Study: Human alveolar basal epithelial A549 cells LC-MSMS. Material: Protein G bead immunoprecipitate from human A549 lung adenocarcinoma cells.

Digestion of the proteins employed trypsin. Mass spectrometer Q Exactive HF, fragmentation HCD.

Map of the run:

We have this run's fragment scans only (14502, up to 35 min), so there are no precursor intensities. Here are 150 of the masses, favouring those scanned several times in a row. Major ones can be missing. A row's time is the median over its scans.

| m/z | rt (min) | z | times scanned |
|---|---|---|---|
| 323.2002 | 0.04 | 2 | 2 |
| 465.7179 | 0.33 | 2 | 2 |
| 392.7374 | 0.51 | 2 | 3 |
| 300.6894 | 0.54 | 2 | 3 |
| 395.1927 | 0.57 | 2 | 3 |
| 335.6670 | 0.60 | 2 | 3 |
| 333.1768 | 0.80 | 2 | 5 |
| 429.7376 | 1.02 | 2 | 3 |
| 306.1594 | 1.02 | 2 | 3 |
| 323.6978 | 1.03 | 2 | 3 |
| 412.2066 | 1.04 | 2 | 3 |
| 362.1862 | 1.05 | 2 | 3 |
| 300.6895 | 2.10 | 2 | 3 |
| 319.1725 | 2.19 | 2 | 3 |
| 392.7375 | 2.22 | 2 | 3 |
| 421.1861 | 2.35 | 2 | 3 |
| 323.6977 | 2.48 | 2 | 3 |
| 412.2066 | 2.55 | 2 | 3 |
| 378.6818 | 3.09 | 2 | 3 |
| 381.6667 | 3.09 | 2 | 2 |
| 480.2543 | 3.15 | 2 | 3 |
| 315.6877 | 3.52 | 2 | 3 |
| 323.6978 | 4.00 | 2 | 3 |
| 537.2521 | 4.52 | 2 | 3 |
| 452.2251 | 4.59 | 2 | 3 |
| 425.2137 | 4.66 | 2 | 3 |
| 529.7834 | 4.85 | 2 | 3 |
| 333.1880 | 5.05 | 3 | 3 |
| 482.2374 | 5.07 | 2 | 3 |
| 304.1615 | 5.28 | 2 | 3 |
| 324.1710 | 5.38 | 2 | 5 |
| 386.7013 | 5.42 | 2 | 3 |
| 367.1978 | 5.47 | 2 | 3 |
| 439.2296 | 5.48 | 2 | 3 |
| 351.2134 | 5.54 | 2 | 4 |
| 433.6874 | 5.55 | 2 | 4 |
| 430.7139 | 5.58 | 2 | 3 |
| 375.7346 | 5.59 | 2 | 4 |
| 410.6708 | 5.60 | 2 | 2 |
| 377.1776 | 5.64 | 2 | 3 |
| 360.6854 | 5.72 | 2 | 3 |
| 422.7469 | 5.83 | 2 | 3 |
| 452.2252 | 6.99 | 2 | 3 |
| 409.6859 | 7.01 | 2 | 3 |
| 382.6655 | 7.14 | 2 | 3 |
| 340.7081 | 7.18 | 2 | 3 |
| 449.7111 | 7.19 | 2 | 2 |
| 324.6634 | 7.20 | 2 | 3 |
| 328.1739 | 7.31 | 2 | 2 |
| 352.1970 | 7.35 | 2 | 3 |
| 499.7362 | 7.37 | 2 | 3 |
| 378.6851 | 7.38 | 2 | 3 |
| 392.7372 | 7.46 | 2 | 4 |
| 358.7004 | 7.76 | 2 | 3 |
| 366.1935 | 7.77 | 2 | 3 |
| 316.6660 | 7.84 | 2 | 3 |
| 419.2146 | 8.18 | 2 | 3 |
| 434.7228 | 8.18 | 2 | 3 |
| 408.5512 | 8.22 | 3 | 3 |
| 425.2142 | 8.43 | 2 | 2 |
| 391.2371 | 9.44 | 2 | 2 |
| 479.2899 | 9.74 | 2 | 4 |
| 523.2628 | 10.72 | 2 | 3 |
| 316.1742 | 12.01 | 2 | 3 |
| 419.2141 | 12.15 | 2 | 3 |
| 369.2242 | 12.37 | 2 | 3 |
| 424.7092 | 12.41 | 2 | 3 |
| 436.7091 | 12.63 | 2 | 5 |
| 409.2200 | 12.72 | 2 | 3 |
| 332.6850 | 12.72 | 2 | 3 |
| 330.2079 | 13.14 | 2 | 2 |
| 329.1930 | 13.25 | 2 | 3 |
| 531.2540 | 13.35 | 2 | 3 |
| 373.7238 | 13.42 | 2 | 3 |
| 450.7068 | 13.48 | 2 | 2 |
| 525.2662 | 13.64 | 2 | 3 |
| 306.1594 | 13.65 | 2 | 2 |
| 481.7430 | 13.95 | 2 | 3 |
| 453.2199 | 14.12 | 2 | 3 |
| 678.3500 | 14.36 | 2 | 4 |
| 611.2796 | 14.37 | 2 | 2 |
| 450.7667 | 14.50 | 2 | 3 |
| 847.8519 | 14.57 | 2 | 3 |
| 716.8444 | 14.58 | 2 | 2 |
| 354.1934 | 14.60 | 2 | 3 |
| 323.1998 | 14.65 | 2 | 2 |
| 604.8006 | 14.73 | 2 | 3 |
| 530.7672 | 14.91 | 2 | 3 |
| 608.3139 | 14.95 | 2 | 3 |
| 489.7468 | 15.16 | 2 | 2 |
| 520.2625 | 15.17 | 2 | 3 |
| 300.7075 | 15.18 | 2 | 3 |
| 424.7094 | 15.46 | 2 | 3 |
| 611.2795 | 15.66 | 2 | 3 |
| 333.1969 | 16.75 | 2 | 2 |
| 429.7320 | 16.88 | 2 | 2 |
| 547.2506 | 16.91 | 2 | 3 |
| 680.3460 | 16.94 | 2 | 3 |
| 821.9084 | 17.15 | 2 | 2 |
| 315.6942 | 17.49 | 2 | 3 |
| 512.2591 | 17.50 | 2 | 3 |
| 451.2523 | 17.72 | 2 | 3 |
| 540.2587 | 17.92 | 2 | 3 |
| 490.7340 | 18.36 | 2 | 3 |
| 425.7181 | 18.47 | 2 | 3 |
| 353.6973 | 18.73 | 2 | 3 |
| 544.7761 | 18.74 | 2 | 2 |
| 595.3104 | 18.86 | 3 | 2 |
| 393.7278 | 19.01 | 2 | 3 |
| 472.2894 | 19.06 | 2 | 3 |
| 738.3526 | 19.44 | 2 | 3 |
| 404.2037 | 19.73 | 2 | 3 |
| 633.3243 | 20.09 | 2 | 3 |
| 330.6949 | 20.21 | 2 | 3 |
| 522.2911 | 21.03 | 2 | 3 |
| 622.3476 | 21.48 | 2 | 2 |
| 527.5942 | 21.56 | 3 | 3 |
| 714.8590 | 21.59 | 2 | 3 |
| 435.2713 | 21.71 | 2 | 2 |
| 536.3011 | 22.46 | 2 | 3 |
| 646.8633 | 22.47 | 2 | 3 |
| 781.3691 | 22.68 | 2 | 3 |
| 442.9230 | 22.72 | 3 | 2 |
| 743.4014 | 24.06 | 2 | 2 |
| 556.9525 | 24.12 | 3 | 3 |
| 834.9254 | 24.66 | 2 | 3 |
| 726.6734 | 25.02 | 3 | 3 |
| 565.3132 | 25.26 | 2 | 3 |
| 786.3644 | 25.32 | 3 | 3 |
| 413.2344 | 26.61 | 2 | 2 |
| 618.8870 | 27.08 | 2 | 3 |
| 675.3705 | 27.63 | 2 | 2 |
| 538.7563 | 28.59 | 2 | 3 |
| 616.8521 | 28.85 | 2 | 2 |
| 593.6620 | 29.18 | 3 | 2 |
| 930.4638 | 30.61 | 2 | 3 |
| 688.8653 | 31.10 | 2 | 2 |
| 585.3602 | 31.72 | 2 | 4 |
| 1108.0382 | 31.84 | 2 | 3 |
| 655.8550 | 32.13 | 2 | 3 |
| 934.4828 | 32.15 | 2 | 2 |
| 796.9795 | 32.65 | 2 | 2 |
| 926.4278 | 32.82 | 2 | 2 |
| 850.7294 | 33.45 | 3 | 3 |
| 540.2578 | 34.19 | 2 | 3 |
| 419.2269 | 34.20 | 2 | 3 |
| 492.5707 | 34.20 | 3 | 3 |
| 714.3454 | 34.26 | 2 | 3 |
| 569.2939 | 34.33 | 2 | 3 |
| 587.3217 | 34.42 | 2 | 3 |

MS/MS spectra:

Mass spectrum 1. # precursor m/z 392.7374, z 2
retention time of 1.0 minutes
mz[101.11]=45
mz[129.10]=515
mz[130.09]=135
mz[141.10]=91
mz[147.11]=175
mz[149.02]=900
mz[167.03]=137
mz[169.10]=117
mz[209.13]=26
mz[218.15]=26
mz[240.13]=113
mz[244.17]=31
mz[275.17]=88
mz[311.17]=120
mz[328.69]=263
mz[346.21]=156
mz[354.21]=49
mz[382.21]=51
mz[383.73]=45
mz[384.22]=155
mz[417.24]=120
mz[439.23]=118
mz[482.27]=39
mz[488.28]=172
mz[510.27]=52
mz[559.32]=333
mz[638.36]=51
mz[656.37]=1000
Interpreted peaks: y1 147.11; y2 218.15; y3 275.17; y4 346.21; y5 417.24; y5^2 209.13; y6 488.28; y7 559.32; y8 656.37; y8^2 328.69; b8 638.36; y1-H2O 129.10; y1-NH3 130.09; b8-NH3^2 311.17; a1 101.11; prec-H2O^2 383.73; prec-NH3^2 384.22; int PA-CO 141.10; int PA 169.10; int PAA 240.13; int PAAAA 382.21; int PAAAAG 439.23
Peptide: KPAAAAGAK
Confidence: very strong
Close rivals: none found
Source protein: Histone H1.4 (H1-4, P10412)

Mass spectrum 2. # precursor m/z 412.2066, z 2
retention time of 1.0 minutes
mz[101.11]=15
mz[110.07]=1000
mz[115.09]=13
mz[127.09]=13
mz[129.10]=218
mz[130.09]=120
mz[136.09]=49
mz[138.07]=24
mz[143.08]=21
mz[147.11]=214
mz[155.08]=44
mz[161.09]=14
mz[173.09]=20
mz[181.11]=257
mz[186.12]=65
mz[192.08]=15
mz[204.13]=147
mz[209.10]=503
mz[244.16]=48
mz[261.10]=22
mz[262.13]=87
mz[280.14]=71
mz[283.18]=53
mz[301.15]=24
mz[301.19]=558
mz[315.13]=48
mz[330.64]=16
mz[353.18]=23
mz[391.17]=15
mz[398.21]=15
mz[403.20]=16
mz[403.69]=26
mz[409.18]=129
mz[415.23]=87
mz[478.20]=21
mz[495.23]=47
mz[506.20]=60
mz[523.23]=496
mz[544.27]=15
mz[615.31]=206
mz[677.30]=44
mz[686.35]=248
Interpreted peaks: y1 147.11; y2 204.13; y3 301.19; y4 415.23; y5 544.27; y6 615.31; y7 686.35; b2 209.10; b3 280.14; b4 409.18; b5 523.23; b7 677.30; y1-H2O 129.10; y1-NH3 130.09; y2-H2O 186.12; y3-H2O 283.18; y4-NH3 398.21; b3-H2O 262.13; b4-H2O 391.17; b5-NH3 506.20; b7-NH3^2 330.64; a2 181.11; a5 495.23; prec-H2O^2 403.20; prec-NH3^2 403.69; int AA-CO 115.09; int PG-CO 127.09; int AA 143.08; int PG 155.08; int AEN 315.13; K immonium 101.11; H immonium 110.07
Peptide: HAAENPGK
Confidence: very strong
Close rivals: none found
Source protein: Heterogeneous nuclear ribonucleoprotein U (HNRNPU, Q00839)

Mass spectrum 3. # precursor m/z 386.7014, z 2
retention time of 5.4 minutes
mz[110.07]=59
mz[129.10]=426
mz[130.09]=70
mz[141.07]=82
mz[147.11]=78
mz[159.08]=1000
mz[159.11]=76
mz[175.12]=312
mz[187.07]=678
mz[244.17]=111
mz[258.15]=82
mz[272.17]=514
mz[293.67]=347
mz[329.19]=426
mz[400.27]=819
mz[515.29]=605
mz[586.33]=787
Interpreted peaks: y1 175.12; y2 272.17; y3 400.27; y4 515.29; y4^2 258.15; y5 586.33; y5^2 293.67; y6^2 329.19; b2 187.07; a2 159.08
Peptide: DAADKPR
Confidence: very strong
Close rivals: none found
Source protein: Chromobox protein homolog 3 (CBX3, Q13185)

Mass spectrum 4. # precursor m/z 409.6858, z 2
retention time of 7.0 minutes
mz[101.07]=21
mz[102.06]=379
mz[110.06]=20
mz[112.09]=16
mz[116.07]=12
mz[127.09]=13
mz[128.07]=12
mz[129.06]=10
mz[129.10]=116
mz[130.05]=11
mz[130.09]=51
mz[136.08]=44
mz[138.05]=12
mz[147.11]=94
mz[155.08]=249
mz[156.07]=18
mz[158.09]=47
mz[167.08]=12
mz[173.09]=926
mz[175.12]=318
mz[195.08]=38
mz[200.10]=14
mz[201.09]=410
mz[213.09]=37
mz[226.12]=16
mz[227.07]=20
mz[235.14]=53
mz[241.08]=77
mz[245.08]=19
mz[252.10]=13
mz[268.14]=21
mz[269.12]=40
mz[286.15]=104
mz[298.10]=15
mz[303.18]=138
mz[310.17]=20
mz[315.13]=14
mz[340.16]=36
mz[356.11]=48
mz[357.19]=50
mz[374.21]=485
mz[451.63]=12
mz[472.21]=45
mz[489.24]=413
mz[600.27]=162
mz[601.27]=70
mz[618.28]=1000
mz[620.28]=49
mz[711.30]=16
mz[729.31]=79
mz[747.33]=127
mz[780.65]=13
Interpreted peaks: y1 175.12; y2 303.18; y3 374.21; y4 489.24; y5 618.28; y6 747.33; b2 201.09; y1-NH3 158.09; y2-NH3 286.15; y3-NH3 357.19; y4-NH3 472.21; y5-H2O 600.27; y6-H2O 729.31; a2 173.09; int AQ 200.10; int ED-H2O 227.07; int ED 245.08; int DAQ 315.13; Q immonium 101.07; E immonium 102.06; R-NH3 immonium 112.09
Peptide: AEEDAQR
Confidence: very strong
Close rivals: none found
Source protein: Plectin (PLEC, Q15149)

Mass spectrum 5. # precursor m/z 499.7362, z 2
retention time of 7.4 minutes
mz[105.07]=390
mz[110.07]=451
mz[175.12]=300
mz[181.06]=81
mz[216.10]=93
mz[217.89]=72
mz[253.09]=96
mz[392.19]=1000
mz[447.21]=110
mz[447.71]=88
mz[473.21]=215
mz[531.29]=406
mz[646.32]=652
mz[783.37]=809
Interpreted peaks: y1 175.12; y4 531.29; y5 646.32; y6 783.37; y6^2 392.19; b2 216.10; y7-H2O^2 447.21; y7-NH3^2 447.71; int HD 253.09; H immonium 110.07
Peptide: SQHDEQVR
Confidence: very strong
Close rivals: none found
Source protein: Lamin-B2 (LMNB2, Q03252)

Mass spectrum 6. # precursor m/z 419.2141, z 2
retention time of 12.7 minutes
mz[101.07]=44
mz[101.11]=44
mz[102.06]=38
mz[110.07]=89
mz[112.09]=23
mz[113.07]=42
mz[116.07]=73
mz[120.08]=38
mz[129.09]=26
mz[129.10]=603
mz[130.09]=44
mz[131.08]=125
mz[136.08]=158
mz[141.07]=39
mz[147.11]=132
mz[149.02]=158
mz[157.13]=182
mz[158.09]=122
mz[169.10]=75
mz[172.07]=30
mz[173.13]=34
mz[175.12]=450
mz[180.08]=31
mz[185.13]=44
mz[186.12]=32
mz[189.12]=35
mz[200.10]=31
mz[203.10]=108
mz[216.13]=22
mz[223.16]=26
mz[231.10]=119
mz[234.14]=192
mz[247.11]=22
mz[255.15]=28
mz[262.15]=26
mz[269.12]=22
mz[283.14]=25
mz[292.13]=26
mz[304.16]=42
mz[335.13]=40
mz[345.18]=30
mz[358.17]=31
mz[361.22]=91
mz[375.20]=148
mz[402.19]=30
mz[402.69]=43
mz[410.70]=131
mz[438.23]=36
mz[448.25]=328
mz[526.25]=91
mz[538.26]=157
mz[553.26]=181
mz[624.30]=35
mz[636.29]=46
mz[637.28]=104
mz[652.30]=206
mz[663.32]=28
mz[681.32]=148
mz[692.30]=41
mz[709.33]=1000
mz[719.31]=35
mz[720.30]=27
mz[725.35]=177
Interpreted peaks: y1 175.12; y2 304.16; y3 375.20; y4 538.26; y5 652.30; y6 709.33; b2 186.12; y1-NH3 158.09; y3-NH3 358.17; y6-NH3 692.30; b2-NH3 169.10; b3-NH3 283.14; a1 101.11; prec-NH3^2 410.70; int GN 172.07; int GNY 335.13; E immonium 102.06; R-NH3 immonium 112.09; Y immonium 136.08
Peptide: KGNYAER
Confidence: very strong
Close rivals: none found
Source protein: Histone H2A type 1-C (H2AC6, Q93077) (or a close relative)

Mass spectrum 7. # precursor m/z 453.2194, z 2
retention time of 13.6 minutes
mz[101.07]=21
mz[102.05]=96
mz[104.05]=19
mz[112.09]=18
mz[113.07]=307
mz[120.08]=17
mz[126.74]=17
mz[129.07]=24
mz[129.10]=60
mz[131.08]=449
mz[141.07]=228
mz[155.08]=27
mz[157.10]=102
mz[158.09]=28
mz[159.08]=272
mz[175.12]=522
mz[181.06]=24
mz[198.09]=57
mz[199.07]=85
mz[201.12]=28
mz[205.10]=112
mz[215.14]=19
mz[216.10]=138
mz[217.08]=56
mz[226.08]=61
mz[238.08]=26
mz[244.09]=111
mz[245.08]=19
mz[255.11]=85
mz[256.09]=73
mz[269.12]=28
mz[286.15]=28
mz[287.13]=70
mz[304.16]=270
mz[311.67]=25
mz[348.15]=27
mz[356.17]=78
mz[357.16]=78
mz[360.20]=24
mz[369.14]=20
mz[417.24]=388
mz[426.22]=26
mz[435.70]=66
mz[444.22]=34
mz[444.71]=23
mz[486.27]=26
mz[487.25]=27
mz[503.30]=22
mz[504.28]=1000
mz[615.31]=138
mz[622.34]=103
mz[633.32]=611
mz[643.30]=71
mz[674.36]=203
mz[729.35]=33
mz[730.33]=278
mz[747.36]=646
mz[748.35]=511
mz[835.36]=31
Interpreted peaks: y1 175.12; y2 304.16; y3 417.24; y4 504.28; y5 633.32; y6 747.36; b2 159.08; y1-NH3 158.09; y2-H2O 286.15; y2-NH3 287.13; y4-H2O 486.27; y4-NH3 487.25; y5-H2O 615.31; y6-H2O 729.35; y6-NH3 730.33; b2-H2O 141.07; b3-H2O 255.11; b3-NH3 256.09; a2 131.08; prec-H2O^2 444.22; prec-NH3^2 444.71; int TN-H2O 198.09; int ES-H2O 199.07; int SL 201.12; int TN 216.10; int ES 217.08; int NE-H2O 226.08; int NE 244.09; E immonium 102.05; R-NH3 immonium 112.09
Peptide: GTNESLER
Confidence: very strong
Close rivals: none found
Source protein: Vimentin (VIM, P08670) (or a close relative)

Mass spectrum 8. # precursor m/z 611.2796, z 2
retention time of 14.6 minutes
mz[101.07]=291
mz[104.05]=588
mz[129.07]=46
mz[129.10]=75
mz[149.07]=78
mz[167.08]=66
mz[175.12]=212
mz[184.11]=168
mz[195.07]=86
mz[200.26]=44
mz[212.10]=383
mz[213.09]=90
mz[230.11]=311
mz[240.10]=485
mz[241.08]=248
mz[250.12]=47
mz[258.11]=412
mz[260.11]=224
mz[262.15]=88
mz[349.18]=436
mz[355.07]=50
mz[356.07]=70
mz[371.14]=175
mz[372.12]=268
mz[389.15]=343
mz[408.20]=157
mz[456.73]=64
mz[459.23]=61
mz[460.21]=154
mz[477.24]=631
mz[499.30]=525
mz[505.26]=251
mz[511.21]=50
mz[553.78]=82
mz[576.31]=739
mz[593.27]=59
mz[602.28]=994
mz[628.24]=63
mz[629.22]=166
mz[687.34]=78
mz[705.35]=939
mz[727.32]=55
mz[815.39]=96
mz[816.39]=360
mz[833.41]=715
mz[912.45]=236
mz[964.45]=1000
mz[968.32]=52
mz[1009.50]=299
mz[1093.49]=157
Interpreted peaks: y1 175.12; y2 262.15; y3 349.18; y4 477.24; y5 576.31; y6 705.35; y7 833.41; y8 964.45; y9 1093.49; b2 258.11; b3 389.15; y4-H2O 459.23; y4-NH3 460.21; y6-H2O 687.34; y7-H2O 815.39; y7-NH3 816.39; y7-H2O^2 408.20; b2-H2O 240.10; b2-NH3 241.08; b3-H2O 371.14; b3-NH3 372.12; b5-H2O 628.24; b5-NH3 629.22; a1 101.07; a2 230.11; prec-H2O^2 602.28; int MQ 260.11; M immonium 104.05
Peptide: QEMQEVQSSR
Confidence: very strong
Close rivals: none found
Source protein: Heterogeneous nuclear ribonucleoproteins A2/B1 (HNRNPA2B1, P22626)

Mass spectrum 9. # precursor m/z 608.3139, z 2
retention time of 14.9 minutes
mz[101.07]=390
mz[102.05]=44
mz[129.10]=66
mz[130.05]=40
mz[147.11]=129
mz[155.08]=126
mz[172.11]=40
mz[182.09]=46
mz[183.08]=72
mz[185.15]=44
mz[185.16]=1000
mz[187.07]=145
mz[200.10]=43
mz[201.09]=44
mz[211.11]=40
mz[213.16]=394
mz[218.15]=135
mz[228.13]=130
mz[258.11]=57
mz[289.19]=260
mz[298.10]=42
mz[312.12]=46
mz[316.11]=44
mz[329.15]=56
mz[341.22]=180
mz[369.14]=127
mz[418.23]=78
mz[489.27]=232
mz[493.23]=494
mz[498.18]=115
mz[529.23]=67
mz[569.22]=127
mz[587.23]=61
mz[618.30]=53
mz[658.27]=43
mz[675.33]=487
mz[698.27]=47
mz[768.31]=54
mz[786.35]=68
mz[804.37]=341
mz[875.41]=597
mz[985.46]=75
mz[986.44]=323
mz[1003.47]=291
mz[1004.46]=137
Interpreted peaks: y1 147.11; y2 218.15; y3 289.19; y4 418.23; y5 489.27; y6 618.30; y7 675.33; y8 804.37; y9 875.41; y10 1003.47; b2 213.16; b3 341.22; y1-H2O 129.10; y10-H2O 985.46; y10-NH3 986.44; y10-H2O^2 493.23; a2 185.16; int QA-CO 172.11; int AE-H2O 183.08; int EG 187.07; int QA 200.10; int AE 201.09; int VQ 228.13; int AEG 258.11; int EGE-H2O 298.10; int EGE 316.11; int QAE 329.15; Q immonium 101.07; E immonium 102.05
Peptide: IVQAEGEAEAAK
Confidence: very strong
Close rivals: none found
Source protein: Prohibitin-2 (PHB2, Q99623)

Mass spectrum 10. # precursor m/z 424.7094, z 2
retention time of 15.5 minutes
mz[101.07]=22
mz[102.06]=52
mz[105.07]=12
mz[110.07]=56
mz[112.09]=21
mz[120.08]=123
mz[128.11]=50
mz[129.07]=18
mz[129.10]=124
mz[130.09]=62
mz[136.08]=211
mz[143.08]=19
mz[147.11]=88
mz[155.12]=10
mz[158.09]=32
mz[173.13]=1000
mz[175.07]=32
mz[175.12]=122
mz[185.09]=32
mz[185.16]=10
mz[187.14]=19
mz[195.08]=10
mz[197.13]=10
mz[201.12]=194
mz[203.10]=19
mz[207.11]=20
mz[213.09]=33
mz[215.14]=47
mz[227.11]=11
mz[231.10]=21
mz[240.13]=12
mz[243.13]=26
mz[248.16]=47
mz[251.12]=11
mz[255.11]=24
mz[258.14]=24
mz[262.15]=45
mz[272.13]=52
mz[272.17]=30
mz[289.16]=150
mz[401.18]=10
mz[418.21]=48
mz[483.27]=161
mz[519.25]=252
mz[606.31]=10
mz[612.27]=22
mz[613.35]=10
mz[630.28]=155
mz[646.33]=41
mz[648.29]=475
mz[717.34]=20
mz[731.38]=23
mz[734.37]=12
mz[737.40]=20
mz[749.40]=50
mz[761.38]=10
Interpreted peaks: y1 175.12; y2 289.16; y3 418.21; y4 519.25; y5 648.29; y6 761.38; b2 201.12; y1-NH3 158.09; y2-NH3 272.13; y3-NH3 401.18; y4-H2O^2 251.12; y5-H2O 630.28; a2 173.13; int ET-CO 203.10; int ET-H2O 213.09; int LE-CO 215.14; int ET 231.10; int LE 243.13; E immonium 102.06; R-NH3 immonium 112.09
Peptide: SLETENR
Confidence: very strong
Close rivals: none found
Source protein: Keratin, type I cytoskeletal 18 (KRT18, P05783) (or a close relative)

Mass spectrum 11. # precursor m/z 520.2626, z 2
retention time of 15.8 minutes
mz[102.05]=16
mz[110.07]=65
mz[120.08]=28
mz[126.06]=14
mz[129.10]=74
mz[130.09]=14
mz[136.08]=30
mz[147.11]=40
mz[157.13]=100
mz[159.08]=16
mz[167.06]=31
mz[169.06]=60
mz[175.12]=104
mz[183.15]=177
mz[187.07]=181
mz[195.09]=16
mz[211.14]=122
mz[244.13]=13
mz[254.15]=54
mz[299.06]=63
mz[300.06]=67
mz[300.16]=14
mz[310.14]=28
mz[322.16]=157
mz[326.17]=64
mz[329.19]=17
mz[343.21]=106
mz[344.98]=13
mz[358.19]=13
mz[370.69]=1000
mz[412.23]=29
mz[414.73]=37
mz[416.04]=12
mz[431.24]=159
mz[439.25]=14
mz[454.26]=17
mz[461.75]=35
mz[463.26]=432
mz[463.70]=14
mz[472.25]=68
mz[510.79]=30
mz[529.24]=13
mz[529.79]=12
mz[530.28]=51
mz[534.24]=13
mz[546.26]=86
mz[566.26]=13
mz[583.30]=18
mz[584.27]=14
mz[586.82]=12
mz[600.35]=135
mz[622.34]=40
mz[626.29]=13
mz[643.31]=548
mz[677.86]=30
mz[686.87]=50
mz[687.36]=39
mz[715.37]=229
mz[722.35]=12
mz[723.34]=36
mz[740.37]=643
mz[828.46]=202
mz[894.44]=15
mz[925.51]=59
Interpreted peaks: y1 175.12; y3 431.24; y4 546.26; y5 643.31; y5^2 322.16; y6 740.37; y6^2 370.69; b2 187.07; b3 300.16; y4-NH3 529.24; y5-NH3 626.29; y6-H2O 722.35; y6-NH3 723.34; b2-H2O 169.06; a1 102.05; a2 159.08; int IP-CO 183.15; int IP 211.14; int PPD 310.14; int PPDQQ 566.26
Peptide: EGIPPDQQR
Confidence: very strong
Close rivals: none found
Source protein: Ubiquitin-ribosomal protein eL40 fusion protein (UBA52, P62987) (or a close relative)

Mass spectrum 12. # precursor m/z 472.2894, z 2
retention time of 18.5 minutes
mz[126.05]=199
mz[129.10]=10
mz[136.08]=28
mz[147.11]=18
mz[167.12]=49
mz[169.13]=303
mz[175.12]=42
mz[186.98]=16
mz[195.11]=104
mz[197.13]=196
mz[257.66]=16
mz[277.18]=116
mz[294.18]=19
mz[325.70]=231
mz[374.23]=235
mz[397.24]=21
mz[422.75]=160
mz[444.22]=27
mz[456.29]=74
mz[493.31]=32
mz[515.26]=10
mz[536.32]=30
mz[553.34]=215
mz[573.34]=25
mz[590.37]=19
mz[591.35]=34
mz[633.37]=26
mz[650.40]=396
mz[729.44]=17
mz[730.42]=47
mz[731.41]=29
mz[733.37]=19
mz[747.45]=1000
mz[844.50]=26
Interpreted peaks: y1 175.12; y4 456.29; y5 553.34; y5^2 277.18; y6 650.40; y6^2 325.70; y7 747.45; y7^2 374.23; y8 844.50; y8^2 422.75; b2 197.13; b3 294.18; y5-NH3 536.32; y6-NH3 633.37; y7-NH3 730.42; a2 169.13; int PP-CO 167.12; int PP 195.11; int PPPPIA 573.34
Peptide: VPPPPPIAR
Confidence: very strong
Close rivals: none found
Source protein: Heterogeneous nuclear ribonucleoproteins C1/C2 (HNRNPC, P07910)

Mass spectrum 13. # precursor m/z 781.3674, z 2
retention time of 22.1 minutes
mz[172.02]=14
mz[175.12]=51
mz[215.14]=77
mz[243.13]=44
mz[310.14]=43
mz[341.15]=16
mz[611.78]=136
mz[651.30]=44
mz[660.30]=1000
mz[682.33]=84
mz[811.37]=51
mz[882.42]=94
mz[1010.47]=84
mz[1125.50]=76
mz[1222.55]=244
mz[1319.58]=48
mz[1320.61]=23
Interpreted peaks: y1 175.12; y5 682.33; y6 811.37; y7 882.42; y8 1010.47; y9 1125.50; y10 1222.55; y10^2 611.78; y11^2 660.30; b2 243.13; y11-H2O^2 651.30; a2 215.14; int PPD 310.14; int PDQ 341.15
Peptide: ELPPDQAEYC(+57.02)IAR
Confidence: very strong
Close rivals: none found
Source protein: Alpha-actinin-4 (ACTN4, O43707) (or a close relative)

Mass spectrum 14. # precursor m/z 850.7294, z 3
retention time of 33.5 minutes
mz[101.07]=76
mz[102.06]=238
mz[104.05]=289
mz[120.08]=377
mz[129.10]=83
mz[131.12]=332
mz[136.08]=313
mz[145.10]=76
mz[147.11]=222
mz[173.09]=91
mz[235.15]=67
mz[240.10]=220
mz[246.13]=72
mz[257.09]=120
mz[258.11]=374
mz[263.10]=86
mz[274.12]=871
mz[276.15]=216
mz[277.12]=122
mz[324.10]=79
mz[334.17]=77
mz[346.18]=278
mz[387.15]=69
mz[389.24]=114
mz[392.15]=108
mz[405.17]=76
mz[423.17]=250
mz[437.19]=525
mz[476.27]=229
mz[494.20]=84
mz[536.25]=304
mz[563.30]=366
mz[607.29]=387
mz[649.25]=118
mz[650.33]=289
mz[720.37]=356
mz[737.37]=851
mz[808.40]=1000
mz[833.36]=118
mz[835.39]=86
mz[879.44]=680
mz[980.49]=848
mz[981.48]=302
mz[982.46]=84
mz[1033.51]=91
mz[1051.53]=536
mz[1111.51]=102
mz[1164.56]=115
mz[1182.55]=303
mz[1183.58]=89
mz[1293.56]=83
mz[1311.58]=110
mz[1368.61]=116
Interpreted peaks: y1 147.11; y2 276.15; y3 389.24; y4 476.27; y5 563.30; y6 650.33; y7 737.37; y8 808.40; y9 879.44; y10 980.49; y11 1051.53; y12 1182.55; b2 274.12; b3 437.19; b4 536.25; b5 607.29; b6 720.37; b7 835.39; b8 982.46; b9 1111.51; b11 1368.61; y1-H2O 129.10; y11-H2O 1033.51; y12-H2O 1164.56; a2 246.13; int AT-CO 145.10; int AT 173.09; int EQ-H2O 240.10; int EQ 258.11; int DF 263.10; int FE 277.12; int C(+57.02)Y 324.10; int YVA 334.17; int EQE 387.15; int DFE 392.15; int FEQ 405.17; int C(+57.02)YV 423.17; int C(+57.02)YVA 494.20; Q immonium 101.07; E immonium 102.06; M immonium 104.05; F immonium 120.08; Y immonium 136.08
Peptide: LC(+57.02)YVALDFEQEMATAASSSSLEK
Confidence: very strong
Close rivals: none found
Source protein: Actin, cytoplasmic 2 (ACTG1, P63261) (or a close relative)

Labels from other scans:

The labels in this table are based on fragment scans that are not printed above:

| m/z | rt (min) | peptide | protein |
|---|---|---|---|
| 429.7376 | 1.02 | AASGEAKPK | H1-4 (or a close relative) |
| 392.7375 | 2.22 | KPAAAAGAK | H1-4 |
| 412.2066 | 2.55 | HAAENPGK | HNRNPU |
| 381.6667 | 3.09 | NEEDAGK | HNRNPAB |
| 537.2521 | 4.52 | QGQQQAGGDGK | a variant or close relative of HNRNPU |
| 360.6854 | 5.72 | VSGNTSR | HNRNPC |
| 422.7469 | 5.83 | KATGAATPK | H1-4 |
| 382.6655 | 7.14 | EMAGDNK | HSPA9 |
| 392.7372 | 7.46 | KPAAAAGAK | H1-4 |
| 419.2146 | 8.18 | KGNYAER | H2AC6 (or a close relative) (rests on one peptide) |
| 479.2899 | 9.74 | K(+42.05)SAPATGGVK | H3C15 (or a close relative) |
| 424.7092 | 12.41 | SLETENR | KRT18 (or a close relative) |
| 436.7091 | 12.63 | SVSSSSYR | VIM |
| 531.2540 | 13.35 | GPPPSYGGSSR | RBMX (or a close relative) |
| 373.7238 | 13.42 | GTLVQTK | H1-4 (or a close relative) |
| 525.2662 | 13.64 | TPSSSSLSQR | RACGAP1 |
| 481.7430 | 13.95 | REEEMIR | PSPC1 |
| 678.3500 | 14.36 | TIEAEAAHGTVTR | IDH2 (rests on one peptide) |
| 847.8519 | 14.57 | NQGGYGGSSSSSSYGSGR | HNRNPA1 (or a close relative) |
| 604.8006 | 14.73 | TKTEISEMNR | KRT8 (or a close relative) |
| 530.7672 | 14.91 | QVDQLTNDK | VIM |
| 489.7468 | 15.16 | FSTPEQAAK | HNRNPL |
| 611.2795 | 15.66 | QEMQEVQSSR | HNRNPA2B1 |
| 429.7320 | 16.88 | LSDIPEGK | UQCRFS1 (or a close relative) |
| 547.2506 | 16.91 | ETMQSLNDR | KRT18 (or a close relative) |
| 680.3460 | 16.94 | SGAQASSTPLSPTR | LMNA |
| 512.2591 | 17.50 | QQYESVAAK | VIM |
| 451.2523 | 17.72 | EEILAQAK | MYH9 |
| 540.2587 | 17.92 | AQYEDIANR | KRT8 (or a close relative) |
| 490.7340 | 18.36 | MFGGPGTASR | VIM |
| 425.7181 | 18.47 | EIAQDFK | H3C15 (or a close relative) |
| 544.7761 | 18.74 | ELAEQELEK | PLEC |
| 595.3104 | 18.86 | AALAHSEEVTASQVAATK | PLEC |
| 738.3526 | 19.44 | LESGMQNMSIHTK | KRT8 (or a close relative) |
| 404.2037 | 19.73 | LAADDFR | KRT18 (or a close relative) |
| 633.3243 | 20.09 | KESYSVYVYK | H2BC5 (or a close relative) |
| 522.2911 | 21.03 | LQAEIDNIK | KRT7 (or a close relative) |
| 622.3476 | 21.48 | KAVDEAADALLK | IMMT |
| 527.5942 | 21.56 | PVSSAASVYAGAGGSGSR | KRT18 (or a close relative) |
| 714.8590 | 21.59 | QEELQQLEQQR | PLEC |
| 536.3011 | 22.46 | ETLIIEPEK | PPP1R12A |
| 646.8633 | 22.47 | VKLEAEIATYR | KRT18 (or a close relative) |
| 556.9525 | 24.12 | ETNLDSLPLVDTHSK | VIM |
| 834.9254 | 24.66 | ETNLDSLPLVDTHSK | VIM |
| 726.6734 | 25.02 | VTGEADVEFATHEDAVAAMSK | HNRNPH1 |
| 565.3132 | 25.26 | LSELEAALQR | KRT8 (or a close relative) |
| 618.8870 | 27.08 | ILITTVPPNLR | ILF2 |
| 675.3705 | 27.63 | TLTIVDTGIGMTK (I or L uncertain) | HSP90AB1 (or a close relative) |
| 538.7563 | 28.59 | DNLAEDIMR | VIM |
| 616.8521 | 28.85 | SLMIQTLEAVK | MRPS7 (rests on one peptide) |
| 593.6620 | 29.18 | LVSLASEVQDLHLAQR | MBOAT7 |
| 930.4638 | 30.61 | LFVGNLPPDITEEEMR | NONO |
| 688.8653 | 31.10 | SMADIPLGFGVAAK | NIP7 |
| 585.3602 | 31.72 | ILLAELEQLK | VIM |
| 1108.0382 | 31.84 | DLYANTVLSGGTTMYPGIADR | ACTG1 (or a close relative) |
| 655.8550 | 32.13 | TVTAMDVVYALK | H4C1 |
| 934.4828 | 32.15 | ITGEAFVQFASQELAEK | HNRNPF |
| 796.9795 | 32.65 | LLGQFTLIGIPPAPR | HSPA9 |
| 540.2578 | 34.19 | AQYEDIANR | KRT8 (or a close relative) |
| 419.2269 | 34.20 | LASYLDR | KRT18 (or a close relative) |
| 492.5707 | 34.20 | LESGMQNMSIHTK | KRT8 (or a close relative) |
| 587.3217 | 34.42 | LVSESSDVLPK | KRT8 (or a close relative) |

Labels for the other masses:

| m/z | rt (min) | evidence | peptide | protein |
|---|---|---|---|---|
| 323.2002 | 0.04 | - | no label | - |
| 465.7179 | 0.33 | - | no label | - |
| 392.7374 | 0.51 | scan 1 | KPAAAAGAK | H1-4 |
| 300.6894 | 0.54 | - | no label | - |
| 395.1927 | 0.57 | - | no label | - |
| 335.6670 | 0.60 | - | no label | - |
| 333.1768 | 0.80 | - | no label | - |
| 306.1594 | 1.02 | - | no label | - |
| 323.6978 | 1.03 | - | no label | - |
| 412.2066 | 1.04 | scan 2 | HAAENPGK | HNRNPU |
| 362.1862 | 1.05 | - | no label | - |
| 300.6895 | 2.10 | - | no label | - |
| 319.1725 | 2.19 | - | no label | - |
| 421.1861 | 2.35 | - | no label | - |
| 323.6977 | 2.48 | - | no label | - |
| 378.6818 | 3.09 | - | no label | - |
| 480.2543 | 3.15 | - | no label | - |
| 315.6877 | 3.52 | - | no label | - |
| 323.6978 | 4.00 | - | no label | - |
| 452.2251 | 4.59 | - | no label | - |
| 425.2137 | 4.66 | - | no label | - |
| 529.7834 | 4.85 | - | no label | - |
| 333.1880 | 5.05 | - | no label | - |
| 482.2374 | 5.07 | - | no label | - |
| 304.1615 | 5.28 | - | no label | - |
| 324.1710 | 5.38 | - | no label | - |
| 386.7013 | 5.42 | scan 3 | DAADKPR | CBX3 |
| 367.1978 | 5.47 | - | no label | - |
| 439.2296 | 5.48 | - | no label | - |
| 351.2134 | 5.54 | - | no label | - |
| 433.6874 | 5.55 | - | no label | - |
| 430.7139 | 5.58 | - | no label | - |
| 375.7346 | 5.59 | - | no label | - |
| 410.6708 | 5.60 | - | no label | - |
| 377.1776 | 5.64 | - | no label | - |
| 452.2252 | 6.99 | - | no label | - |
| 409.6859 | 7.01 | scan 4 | AEEDAQR | PLEC |
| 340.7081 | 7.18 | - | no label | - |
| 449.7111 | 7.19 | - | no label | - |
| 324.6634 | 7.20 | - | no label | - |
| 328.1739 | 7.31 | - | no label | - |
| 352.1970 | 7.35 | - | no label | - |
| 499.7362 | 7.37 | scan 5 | SQHDEQVR | LMNB2 |
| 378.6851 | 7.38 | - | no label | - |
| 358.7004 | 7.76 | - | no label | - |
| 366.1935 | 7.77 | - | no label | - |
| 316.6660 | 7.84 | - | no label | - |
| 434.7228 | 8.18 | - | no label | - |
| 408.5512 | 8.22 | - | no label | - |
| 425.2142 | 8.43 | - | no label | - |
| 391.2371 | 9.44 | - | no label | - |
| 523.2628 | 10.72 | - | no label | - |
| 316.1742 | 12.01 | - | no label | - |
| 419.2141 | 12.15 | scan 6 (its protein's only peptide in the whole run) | KGNYAER | H2AC6 (or a close relative) (rests on one peptide) |
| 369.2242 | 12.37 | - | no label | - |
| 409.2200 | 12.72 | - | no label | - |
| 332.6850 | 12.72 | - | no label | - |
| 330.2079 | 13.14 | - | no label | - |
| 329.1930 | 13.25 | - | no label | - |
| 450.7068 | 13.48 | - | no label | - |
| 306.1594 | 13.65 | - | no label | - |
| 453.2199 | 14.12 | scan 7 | GTNESLER | VIM (or a close relative) |
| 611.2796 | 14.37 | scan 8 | QEMQEVQSSR | HNRNPA2B1 |
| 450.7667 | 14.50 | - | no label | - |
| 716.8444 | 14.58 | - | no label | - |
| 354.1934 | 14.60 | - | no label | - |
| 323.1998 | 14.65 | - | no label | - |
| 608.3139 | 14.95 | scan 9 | IVQAEGEAEAAK | PHB2 |
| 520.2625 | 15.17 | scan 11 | EGIPPDQQR | UBA52 (or a close relative) |
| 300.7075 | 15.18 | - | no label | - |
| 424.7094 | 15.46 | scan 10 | SLETENR | KRT18 (or a close relative) |
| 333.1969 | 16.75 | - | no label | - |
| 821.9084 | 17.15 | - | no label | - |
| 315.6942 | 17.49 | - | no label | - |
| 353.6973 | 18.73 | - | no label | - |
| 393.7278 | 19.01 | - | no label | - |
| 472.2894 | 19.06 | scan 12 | VPPPPPIAR | HNRNPC |
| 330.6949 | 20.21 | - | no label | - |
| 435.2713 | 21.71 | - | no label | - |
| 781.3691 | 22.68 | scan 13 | ELPPDQAEYC(+57.02)IAR | ACTN4 (or a close relative) |
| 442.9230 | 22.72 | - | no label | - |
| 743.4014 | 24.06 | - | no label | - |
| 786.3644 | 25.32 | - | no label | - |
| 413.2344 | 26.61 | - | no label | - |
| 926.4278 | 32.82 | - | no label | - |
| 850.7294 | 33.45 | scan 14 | LC(+57.02)YVALDFEQEMATAASSSSLEK | ACTG1 (or a close relative) |
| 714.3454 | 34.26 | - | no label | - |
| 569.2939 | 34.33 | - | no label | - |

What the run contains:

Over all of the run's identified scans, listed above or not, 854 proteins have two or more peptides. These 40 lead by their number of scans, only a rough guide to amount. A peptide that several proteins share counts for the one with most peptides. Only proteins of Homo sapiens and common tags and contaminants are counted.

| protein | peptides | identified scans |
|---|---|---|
| Plectin (PLEC, Q15149) | 269 | 346 |
| Vimentin (VIM, P08670) | 49 | 237 |
| Actin, cytoplasmic 2 (ACTG1, P63261) | 25 | 173 |
| Filamin-A (FLNA, P21333) | 96 | 126 |
| Keratin, type I cytoskeletal 18 (KRT18, P05783) | 39 | 124 |
| Keratin, type II cytoskeletal 8 (KRT8, P05787) | 39 | 116 |
| Myosin-9 (MYH9, P35579) | 87 | 111 |
| Histone H4 (H4C1, P62805) | 9 | 101 |
| Histone H2B type 1-D (H2BC5, P58876) (or a close relative) | 9 | 98 |
| Alpha-actinin-4 (ACTN4, O43707) | 55 | 90 |
| Spectrin beta chain, non-erythrocytic 1 (SPTBN1, Q01082) | 68 | 76 |
| Spectrin alpha chain, non-erythrocytic 1 (SPTAN1, Q13813) | 68 | 74 |
| Prelamin-A/C (LMNA, P02545) | 43 | 62 |
| Histone H2AX (H2AX, P16104) | 6 | 53 |
| Filamin-B (FLNB, O75369) | 44 | 51 |
| U5 small nuclear ribonucleoprotein 200 kDa helicase (SNRNP200, O75643) | 47 | 49 |
| Heterogeneous nuclear ribonucleoprotein U (HNRNPU, Q00839) | 27 | 49 |
| DNA topoisomerase 2-alpha (TOP2A, P11388) | 42 | 46 |
| Heterogeneous nuclear ribonucleoprotein M (HNRNPM, P52272) | 41 | 45 |
| Tropomyosin alpha-1 chain (TPM1, P09493) | 19 | 45 |
| Pre-mRNA-processing-splicing factor 8 (PRPF8, Q6P2Q9) | 40 | 44 |
| MICOS complex subunit MIC60 (IMMT, Q16891) | 36 | 44 |
| Alpha-actinin-1 (ACTN1, P12814) | 30 | 43 |
| DNA-dependent protein kinase catalytic subunit (PRKDC, P78527) | 41 | 42 |
| Keratin, type II cytoskeletal 7 (KRT7, P08729) | 27 | 42 |
| Nuclear mitotic apparatus protein 1 (NUMA1, Q14980) | 36 | 38 |
| Kinectin (KTN1, Q86UP2) | 32 | 37 |
| Histone H1.4 (H1-4, P10412) | 11 | 37 |
| Ribosome-binding protein 1 (RRBP1, Q9P2E9) | 27 | 35 |
| Matrin-3 (MATR3, P43243) | 26 | 35 |
| E3 SUMO-protein ligase RanBP2 (RANBP2, P49792) | 31 | 33 |
| ATP-dependent RNA helicase A (DHX9, Q08211) | 28 | 33 |
| Heterogeneous nuclear ribonucleoproteins C1/C2 (HNRNPC, P07910) | 16 | 33 |
| Heat shock cognate 71 kDa protein (HSPA8, P11142) | 29 | 32 |
| Heterogeneous nuclear ribonucleoproteins A2/B1 (HNRNPA2B1, P22626) | 15 | 32 |
| Lamin-B1 (LMNB1, P20700) | 26 | 31 |
| Proliferation marker protein Ki-67 (MKI67, P46013) | 28 | 29 |
| Cytoskeleton-associated protein 4 (CKAP4, Q07065) | 25 | 29 |
| Myb-binding protein 1A (MYBBP1A, Q9BQG0) | 24 | 29 |
| Interleukin enhancer-binding factor 3 (ILF3, Q12906) | 23 | 29 |